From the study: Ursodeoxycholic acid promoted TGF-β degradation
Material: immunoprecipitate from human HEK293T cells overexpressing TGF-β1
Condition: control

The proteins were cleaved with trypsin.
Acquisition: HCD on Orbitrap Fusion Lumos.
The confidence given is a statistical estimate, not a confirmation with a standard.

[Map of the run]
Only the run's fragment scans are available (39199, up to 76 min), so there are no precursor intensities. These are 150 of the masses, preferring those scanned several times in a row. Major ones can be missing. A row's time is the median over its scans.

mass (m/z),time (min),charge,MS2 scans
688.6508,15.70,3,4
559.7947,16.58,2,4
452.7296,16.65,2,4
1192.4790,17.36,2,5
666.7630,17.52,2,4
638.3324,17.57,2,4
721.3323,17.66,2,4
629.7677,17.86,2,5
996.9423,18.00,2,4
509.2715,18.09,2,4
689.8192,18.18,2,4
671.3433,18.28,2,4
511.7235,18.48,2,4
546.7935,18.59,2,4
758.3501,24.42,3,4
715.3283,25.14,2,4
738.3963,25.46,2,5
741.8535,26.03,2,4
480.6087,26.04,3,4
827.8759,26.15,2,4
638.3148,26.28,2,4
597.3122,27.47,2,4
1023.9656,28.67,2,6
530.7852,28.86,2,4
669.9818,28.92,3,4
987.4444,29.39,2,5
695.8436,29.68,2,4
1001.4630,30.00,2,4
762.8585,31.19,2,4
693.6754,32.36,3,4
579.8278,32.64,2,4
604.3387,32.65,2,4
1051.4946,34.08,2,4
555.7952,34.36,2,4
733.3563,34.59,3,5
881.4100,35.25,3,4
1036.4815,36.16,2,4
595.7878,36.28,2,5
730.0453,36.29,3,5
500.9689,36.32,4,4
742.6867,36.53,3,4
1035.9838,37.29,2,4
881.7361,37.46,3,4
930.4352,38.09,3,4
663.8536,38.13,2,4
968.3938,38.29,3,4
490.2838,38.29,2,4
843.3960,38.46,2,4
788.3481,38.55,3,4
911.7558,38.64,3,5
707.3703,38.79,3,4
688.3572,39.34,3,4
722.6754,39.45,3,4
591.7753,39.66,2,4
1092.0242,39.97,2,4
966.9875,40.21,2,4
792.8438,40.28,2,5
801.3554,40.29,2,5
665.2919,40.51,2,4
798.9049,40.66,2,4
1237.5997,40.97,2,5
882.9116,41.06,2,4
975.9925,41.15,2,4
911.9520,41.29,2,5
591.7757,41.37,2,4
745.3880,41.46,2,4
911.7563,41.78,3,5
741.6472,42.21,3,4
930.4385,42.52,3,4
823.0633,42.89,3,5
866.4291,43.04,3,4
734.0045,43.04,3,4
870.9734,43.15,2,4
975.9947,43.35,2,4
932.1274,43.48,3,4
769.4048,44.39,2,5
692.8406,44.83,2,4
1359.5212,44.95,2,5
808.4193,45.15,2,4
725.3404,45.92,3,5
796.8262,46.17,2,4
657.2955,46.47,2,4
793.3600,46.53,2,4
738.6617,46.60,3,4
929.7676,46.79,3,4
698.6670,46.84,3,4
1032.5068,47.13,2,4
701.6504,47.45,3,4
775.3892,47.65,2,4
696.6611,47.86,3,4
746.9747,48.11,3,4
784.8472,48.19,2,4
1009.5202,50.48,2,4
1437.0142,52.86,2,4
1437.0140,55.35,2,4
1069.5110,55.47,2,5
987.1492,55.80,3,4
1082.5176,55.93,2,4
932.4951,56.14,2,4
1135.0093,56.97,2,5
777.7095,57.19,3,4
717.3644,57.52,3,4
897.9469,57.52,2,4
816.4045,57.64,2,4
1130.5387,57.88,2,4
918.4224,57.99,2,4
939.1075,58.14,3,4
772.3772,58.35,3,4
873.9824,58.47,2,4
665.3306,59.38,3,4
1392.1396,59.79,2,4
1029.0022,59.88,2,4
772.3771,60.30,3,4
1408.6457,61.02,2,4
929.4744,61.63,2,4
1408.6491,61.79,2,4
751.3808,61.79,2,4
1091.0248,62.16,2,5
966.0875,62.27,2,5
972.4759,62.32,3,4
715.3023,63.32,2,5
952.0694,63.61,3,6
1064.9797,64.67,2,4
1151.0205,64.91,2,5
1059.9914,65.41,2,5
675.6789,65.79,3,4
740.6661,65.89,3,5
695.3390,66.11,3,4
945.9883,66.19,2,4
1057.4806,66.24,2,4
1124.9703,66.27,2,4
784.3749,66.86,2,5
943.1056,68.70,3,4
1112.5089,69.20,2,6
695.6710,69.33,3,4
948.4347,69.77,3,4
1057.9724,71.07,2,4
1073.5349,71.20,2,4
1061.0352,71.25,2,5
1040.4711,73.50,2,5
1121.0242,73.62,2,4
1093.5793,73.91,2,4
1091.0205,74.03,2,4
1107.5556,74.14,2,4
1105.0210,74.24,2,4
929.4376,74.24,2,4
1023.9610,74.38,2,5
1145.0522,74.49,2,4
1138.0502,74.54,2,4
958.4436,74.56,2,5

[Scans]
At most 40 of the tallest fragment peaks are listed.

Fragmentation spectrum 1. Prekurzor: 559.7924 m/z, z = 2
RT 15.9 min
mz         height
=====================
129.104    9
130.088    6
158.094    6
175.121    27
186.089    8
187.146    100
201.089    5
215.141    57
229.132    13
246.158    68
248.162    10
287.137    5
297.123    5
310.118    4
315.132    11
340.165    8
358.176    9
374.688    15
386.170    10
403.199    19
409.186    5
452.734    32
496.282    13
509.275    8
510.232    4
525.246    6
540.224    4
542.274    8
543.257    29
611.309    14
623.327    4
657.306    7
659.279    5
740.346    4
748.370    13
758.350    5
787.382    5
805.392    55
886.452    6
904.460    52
Peak identities: 129.104 (y1-H2O); 130.088 (y1-NH3); 187.146 (a2); 215.141 (b2); 248.162 (y2); 310.118 (internal GHD); 374.688 (y6++); 403.199 (y7++); 409.186 (internal VGHD); 452.734 (y8++); 496.282 (y4); 509.275 (y9++); 611.309 (y5); 623.327 (b6); 748.370 (y6); 787.382 (y7-H2O); 805.392 (y7); 886.452 (y8-H2O); 904.460 (y8)
Call: TLVGHDTFTK (confidence 0.99)

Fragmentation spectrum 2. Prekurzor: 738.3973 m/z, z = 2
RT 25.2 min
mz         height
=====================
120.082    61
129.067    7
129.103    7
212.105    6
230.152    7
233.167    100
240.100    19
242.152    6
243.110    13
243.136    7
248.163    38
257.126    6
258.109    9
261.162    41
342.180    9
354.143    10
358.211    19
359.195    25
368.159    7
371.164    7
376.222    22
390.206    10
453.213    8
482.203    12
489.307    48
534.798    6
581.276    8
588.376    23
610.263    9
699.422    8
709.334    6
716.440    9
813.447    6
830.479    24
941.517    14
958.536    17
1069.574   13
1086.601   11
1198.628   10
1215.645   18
Peak identities: 120.082 (immonium F); 129.103 (y1-H2O); 230.152 (y2-H2O); 233.167 (a2); 240.100 (internal EQ-H2O); 242.152 (internal LQ); 243.110 (internal QN); 243.136 (internal LE); 248.163 (y2); 257.126 (internal QQ); 258.109 (internal EQ); 261.162 (b2); 342.180 (internal NQV); 358.211 (y3-H2O); 359.195 (y3-NH3); 376.222 (y3); 390.206 (b3); 489.307 (y4); 534.798 (y9-H2O++); 588.376 (y5); 716.440 (y6); 813.447 (y7-NH3); 830.479 (y7); 941.517 (y8-NH3); 958.536 (y8); 1069.574 (y9-NH3); 1086.601 (y9); 1215.645 (y10)
Call: FLEQQNQVLQTK (confidence 0.99)

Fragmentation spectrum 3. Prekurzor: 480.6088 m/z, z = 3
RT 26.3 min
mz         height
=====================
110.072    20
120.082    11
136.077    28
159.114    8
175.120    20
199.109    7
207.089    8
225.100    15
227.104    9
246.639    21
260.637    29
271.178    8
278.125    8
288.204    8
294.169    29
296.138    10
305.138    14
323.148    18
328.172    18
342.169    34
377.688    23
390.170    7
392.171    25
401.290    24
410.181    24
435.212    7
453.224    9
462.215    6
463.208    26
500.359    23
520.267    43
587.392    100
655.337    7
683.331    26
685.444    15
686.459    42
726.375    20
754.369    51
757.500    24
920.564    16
Peak identities: 110.072 (immonium H); 136.077 (immonium Y); 175.120 (y1); 199.109 (internal PE-CO); 227.104 (internal PE); 260.637 (b4++); 271.178 (y2-NH3); 288.204 (y2); 294.169 (b2); 342.169 (b5++); 377.688 (b6++); 390.170 (internal PEY); 401.290 (y3); 500.359 (y4); 520.267 (b4); 587.392 (y5); 655.337 (a5); 683.331 (b5); 686.459 (y6); 726.375 (a6); 754.369 (b6); 757.500 (y7); 920.564 (y8)
Call: RHPEYAVSVLLR (confidence 0.99)

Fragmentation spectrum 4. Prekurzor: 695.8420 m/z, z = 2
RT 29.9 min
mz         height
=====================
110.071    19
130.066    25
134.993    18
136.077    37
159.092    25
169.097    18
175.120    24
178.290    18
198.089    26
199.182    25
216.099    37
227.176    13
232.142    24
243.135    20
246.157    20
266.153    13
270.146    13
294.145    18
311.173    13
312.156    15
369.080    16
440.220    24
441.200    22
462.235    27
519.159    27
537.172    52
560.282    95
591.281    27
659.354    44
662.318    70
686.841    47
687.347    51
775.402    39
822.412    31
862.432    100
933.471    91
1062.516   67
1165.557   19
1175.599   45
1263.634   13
Peak identities: 175.120 (y1); 198.089 (b2-H2O); 216.099 (b2); 232.142 (y2); 243.135 (internal LE); 311.173 (b3-H2O); 312.156 (b3-NH3); 440.220 (b4-H2O); 441.200 (b4-NH3); 462.235 (y4); 591.281 (y5); 662.318 (y6); 686.841 (p-H2O++); 687.347 (p-H2O++ 13C); 775.402 (y7); 862.432 (y8); 933.471 (y9); 1062.516 (y10); 1175.599 (y11)
Call: QSLEASLAETEGR (confidence 0.99)

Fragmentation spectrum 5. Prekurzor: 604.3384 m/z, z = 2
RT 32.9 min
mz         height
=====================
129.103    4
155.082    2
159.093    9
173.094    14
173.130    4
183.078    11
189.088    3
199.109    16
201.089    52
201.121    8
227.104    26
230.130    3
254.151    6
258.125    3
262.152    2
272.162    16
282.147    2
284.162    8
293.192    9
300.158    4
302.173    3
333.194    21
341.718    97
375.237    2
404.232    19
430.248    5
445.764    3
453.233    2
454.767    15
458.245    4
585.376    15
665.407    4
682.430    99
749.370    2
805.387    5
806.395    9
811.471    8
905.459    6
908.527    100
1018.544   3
Peak identities: 173.094 (a2); 183.078 (b2-H2O); 199.109 (internal PE-CO); 201.089 (b2); 227.104 (internal PE); 262.152 (y2); 272.162 (a3); 282.147 (b3-H2O); 293.192 (y5++); 300.158 (b3); 341.718 (y6++); 375.237 (y3); 445.764 (y8-H2O++); 454.767 (y8++); 585.376 (y5); 665.407 (y6-NH3); 682.430 (y6); 811.471 (y7); 908.527 (y8)
Call: EAVPEPPLLSR (confidence 0.99)

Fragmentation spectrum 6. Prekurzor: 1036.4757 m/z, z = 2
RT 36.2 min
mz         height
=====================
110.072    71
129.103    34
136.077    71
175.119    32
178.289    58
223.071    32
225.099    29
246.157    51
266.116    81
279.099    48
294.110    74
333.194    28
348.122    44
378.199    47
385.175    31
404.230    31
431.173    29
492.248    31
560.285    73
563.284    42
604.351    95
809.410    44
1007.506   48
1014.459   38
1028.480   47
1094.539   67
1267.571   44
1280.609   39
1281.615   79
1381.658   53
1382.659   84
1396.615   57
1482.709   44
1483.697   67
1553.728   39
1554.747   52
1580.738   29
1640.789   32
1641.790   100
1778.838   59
Peak identities: 129.103 (y1-H2O); 294.110 (b3-NH3); 378.199 (y4); 492.248 (y5); 563.284 (y6); 1267.571 (b11); 1396.615 (b12); 1580.738 (b14)
Call: [Gln->pyro-Glu]-QAQQERDELADEIANSSGK (confidence 0.90)

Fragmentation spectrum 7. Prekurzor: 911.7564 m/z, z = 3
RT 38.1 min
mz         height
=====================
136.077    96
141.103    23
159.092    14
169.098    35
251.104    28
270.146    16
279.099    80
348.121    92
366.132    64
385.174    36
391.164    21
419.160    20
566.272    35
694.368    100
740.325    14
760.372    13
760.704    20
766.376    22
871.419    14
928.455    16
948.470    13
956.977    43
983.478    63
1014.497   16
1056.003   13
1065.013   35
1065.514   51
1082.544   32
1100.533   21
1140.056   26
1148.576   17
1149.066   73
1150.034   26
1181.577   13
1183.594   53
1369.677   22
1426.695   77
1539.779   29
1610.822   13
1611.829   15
Peak identities: 136.077 (immonium Y); 141.103 (internal AP-CO); 159.092 (immonium W); 169.098 (internal AP); 251.104 (a2); 270.146 (internal PAT); 279.099 (b2); 348.121 (b3-H2O); 366.132 (b3); 385.174 (internal PATD); 419.160 (b4-H2O); 566.272 (y4); 694.368 (y5); 948.470 (y17-NH3++); 956.977 (y17++); 983.478 (y7); 1014.497 (y18++); 1056.003 (y19-H2O++); 1065.013 (y19++); 1065.514 (y8-NH3); 1082.544 (y8); 1100.533 (y20++); 1140.056 (y21-H2O++); 1149.066 (y21++); 1183.594 (y9); 1369.677 (y10); 1426.695 (y11); 1539.779 (y12); 1610.822 (y13); 1611.829 (y13 13C)
Call: YDSAPATDGSGTALGWTVAW[Dioxidation]KNNYR (confidence 0.90)

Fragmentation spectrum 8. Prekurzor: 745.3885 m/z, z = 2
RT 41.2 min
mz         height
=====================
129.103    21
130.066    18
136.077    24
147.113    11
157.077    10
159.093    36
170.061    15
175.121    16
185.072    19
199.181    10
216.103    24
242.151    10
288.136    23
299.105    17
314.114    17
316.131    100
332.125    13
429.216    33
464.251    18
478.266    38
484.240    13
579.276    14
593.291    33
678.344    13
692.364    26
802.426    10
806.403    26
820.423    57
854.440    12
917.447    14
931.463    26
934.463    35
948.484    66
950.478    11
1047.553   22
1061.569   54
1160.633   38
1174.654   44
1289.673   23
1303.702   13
Peak identities: 159.093 (immonium W); 175.121 (y1); 242.151 (internal LQ); 288.136 (a2); 316.131 (b2); 429.216 (b3); 478.266 (y4); 593.291 (y5); 692.364 (y6); 820.423 (y7); 931.463 (y8-NH3); 948.484 (y8); 1061.569 (y9); 1174.654 (y10); 1303.702 (y11)
Call: WELLQQVDTTTR (confidence 0.99)

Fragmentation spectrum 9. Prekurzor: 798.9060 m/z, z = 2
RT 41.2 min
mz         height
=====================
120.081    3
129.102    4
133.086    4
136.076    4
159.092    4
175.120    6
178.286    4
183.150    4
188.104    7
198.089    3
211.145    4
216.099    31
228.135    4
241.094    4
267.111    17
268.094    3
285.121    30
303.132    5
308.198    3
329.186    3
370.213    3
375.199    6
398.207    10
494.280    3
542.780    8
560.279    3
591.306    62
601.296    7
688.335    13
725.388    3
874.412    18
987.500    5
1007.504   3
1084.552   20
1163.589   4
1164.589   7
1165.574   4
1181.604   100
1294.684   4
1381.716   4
Peak identities: 159.092 (immonium W); 175.120 (y1); 183.150 (internal LP-CO); 188.104 (a2); 198.089 (b2-H2O); 211.145 (internal LP); 216.099 (b2); 285.121 (b3-H2O); 303.132 (b3); 308.198 (internal LPP); 375.199 (y3); 398.207 (b4-H2O); 494.280 (internal PPLW); 542.780 (y9++); 591.306 (y10++); 601.296 (y5); 688.335 (y6); 874.412 (y7); 987.500 (y8); 1084.552 (y9); 1163.589 (y10-H2O); 1164.589 (y10-NH3); 1181.604 (y10); 1294.684 (y11); 1381.716 (y12)
Call: NTSLPPLWSPEAER (confidence 0.99)

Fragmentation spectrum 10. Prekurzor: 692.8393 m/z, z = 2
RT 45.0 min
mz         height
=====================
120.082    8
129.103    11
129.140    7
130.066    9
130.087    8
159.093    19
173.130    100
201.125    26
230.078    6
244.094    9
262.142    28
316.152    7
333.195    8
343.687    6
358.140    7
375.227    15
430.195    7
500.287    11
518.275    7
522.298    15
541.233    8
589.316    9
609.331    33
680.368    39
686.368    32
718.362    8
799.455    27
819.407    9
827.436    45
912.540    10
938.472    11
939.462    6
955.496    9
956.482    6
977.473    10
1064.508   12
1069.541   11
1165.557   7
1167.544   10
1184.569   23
Peak identities: 120.082 (immonium F); 129.103 (y1-H2O); 130.087 (y1-NH3); 173.130 (a2); 201.125 (b2); 230.078 (internal N[Deamidated]N); 262.142 (y2); 316.152 (b3); 358.140 (internal N[Deamidated]NQ); 375.227 (y3); 430.195 (b4); 522.298 (y4); 541.233 (b5-NH3); 609.331 (y5); 680.368 (y6); 827.436 (y7); 938.472 (y8-NH3); 955.496 (y8); 1069.541 (y9); 1167.544 (y10-NH3); 1184.569 (y10)
Call: SLN[Deamidated]NQFASFIDK (confidence 0.99)

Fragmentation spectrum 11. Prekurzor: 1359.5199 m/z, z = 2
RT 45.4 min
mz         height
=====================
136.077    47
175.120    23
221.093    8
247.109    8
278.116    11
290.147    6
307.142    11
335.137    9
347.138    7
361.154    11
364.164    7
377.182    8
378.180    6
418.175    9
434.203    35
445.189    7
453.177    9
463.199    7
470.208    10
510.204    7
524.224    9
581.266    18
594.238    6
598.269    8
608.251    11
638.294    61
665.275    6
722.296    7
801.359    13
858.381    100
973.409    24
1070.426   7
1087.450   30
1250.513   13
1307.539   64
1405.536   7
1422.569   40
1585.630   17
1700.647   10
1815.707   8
Peak identities: 136.077 (immonium Y); 175.120 (y1); 221.093 (internal YG); 278.116 (internal YN); 290.147 (y2); 335.137 (internal GYN); 377.182 (y3); 434.203 (y4); 445.189 (b6-H2O); 463.199 (b6); 581.266 (y5); 608.251 (b7-H2O); 638.294 (y6); 665.275 (b8-H2O); 722.296 (b9-H2O); 801.359 (y7); 858.381 (y8); 973.409 (y9); 1070.426 (y10-NH3); 1087.450 (y10); 1250.513 (y11); 1307.539 (y12); 1405.536 (y13-NH3); 1422.569 (y13); 1585.630 (y14); 1700.647 (y15); 1815.707 (y16)
Call: GAYGGGYGGYDDYN[Deamidated]GYNDGYGFGSDR (confidence 0.99)

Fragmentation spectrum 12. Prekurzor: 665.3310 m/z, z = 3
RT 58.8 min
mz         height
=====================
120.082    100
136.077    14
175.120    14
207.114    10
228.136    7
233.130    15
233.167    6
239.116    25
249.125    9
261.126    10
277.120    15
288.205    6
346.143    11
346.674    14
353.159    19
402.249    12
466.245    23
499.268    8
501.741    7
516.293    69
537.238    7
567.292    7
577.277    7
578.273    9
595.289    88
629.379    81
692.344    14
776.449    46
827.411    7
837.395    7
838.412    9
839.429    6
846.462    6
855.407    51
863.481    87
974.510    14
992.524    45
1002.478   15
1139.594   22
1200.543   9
Peak identities: 120.082 (immonium F); 136.077 (immonium Y); 175.120 (y1); 228.136 (internal NL); 233.130 (internal PY-CO); 239.116 (b2); 249.125 (internal FE-CO); 261.126 (internal PY); 277.120 (internal FE); 288.205 (y2); 346.674 (b6++); 353.159 (b3); 402.249 (y3); 466.245 (b4); 499.268 (y4-NH3); 501.741 (b8++); 516.293 (y4); 537.238 (internal EPYF); 567.292 (a5); 577.277 (b5-H2O); 595.289 (b5); 629.379 (y5); 692.344 (b6); 776.449 (y6); 827.411 (a7); 837.395 (b7-H2O); 846.462 (y7-NH3); 855.407 (b7); 863.481 (y7); 974.510 (y8-H2O); 992.524 (y8); 1002.478 (b8); 1139.594 (y9); 1200.543 (b10-H2O)
Call: THNLEPYFESFINNLR (confidence 0.99)

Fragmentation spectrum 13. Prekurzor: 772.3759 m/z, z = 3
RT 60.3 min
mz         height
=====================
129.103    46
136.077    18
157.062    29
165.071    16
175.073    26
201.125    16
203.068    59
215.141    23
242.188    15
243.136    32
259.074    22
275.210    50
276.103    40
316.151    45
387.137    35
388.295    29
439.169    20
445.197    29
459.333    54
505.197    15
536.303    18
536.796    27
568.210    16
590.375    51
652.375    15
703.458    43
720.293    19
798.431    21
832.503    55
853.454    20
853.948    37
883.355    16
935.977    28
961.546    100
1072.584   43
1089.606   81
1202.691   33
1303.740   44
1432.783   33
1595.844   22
Peak identities: 129.103 (y1-H2O); 136.077 (immonium Y); 175.073 (a2); 203.068 (b2); 215.141 (internal TL); 242.188 (internal LK); 243.136 (internal LE); 275.210 (y2); 276.103 (internal M[Oxidation]Q); 316.151 (b3); 388.295 (y3); 439.169 (internal M[Oxidation]QY); 445.197 (b4); 459.333 (y4); 505.197 (internal DLEM[Oxidation]); 536.303 (y9-H2O++); 536.796 (y9-NH3++); 568.210 (internal EM[Oxidation]QY); 590.375 (y5); 652.375 (y11++); 703.458 (y6); 720.293 (b6); 798.431 (y13++); 832.503 (y7); 853.454 (y14-H2O++); 853.948 (y14-NH3++); 883.355 (b7); 935.977 (y15++); 961.546 (y8); 1072.584 (y9-NH3); 1089.606 (y9); 1202.691 (y10); 1303.740 (y11); 1432.783 (y12); 1595.844 (y13)
Call: SDLEM[Oxidation]QYETLQEELMALKK (confidence 0.99)

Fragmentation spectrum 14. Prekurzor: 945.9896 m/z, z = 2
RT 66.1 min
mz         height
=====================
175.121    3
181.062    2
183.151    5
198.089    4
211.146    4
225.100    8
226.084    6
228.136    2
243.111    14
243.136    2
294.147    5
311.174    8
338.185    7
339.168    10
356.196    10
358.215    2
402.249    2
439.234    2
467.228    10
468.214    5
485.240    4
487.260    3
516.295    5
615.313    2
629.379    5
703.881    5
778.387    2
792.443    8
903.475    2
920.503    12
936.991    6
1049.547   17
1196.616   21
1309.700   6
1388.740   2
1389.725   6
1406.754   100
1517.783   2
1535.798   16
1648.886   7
Peak identities: 175.121 (y1); 183.151 (internal PL-CO); 211.146 (internal PL); 225.100 (b2-H2O); 226.084 (b2-NH3); 228.136 (internal NL); 243.111 (b2); 243.136 (internal LE); 338.185 (b3-H2O); 339.168 (b3-NH3); 356.196 (b3); 358.215 (internal PLF); 402.249 (y3); 467.228 (b4-H2O); 468.214 (b4-NH3); 485.240 (b4); 487.260 (internal EPLF); 516.295 (y4); 629.379 (y5); 703.881 (y11++); 778.387 (internal PLFEQY); 792.443 (y6); 903.475 (y7-NH3); 920.503 (y7); 936.991 (p-H2O++); 1049.547 (y8); 1196.616 (y9); 1309.700 (y10); 1388.740 (y11-H2O); 1389.725 (y11-NH3); 1406.754 (y11); 1517.783 (y12-H2O); 1535.798 (y12); 1648.886 (y13)
Call: QNLEPLFEQYINNLR (confidence 0.99)

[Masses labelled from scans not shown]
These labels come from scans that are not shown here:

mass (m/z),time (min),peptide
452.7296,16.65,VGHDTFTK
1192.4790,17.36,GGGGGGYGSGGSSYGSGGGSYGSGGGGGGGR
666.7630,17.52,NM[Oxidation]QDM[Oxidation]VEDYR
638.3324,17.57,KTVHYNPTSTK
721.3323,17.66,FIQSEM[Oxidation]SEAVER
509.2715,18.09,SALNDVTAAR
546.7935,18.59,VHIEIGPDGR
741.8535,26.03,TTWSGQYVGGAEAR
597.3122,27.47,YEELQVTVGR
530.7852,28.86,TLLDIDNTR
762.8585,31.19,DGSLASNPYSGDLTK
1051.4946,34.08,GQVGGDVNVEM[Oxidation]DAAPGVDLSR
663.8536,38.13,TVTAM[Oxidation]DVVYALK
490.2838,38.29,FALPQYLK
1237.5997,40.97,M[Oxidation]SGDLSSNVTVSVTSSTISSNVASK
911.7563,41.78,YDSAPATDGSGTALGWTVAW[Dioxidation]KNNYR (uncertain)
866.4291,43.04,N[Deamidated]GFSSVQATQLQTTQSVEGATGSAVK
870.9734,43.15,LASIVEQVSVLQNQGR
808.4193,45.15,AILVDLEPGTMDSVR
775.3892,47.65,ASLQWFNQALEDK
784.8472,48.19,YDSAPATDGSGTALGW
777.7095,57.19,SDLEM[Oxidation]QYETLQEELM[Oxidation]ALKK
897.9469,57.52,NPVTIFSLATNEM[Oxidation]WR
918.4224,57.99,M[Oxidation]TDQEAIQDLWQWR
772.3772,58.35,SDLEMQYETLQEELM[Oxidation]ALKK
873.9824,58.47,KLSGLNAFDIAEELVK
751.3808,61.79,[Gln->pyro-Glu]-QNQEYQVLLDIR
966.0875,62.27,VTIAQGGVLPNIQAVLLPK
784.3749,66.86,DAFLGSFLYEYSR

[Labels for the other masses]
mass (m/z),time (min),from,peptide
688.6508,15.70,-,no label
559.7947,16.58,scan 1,TLVGHDTFTK
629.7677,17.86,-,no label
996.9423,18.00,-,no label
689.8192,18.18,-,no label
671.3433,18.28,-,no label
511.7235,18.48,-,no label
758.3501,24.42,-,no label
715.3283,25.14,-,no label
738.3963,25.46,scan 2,FLEQQNQVLQTK
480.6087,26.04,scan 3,RHPEYAVSVLLR
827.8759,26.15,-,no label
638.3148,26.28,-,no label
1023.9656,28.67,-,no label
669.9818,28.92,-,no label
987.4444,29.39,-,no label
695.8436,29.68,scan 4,QSLEASLAETEGR
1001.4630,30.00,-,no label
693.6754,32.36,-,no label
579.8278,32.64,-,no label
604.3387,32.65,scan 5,EAVPEPPLLSR
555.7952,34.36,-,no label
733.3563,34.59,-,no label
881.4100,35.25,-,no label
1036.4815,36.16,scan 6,[Gln->pyro-Glu]-QAQQERDELADEIANSSGK
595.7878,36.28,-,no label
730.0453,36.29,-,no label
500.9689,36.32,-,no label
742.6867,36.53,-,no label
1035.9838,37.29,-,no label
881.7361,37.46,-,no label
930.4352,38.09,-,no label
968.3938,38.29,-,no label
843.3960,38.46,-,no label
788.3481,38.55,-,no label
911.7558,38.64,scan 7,YDSAPATDGSGTALGWTVAW[Dioxidation]KNNYR
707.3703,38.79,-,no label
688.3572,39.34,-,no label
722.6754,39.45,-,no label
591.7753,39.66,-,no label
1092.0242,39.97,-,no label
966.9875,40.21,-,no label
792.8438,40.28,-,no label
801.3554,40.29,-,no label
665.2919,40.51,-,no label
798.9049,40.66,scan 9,NTSLPPLWSPEAER
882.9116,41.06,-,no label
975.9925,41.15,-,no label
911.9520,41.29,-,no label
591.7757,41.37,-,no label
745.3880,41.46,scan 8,WELLQQVDTTTR
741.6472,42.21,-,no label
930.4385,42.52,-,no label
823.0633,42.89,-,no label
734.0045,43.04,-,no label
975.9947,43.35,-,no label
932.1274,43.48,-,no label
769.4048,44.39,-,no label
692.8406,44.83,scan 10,SLN[Deamidated]NQFASFIDK
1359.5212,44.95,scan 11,GAYGGGYGGYDDYN[Deamidated]GYNDGYGFGSDR
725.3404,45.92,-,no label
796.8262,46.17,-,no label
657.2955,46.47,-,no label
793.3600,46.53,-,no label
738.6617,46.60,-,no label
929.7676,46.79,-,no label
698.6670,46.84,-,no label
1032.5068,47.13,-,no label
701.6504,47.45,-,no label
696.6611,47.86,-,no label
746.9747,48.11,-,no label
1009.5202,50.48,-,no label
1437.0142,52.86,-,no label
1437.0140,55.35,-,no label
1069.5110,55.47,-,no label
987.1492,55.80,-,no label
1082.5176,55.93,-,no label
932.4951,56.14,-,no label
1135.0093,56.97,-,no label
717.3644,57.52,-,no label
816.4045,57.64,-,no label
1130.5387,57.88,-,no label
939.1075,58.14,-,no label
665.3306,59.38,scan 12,THNLEPYFESFINNLR
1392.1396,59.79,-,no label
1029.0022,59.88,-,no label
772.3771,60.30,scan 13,SDLEM[Oxidation]QYETLQEELMALKK
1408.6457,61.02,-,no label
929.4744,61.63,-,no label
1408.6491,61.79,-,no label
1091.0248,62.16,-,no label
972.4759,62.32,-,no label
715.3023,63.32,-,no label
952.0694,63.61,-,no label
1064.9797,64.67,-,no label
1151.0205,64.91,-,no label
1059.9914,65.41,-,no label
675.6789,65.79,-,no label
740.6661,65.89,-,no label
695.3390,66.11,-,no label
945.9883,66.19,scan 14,QNLEPLFEQYINNLR
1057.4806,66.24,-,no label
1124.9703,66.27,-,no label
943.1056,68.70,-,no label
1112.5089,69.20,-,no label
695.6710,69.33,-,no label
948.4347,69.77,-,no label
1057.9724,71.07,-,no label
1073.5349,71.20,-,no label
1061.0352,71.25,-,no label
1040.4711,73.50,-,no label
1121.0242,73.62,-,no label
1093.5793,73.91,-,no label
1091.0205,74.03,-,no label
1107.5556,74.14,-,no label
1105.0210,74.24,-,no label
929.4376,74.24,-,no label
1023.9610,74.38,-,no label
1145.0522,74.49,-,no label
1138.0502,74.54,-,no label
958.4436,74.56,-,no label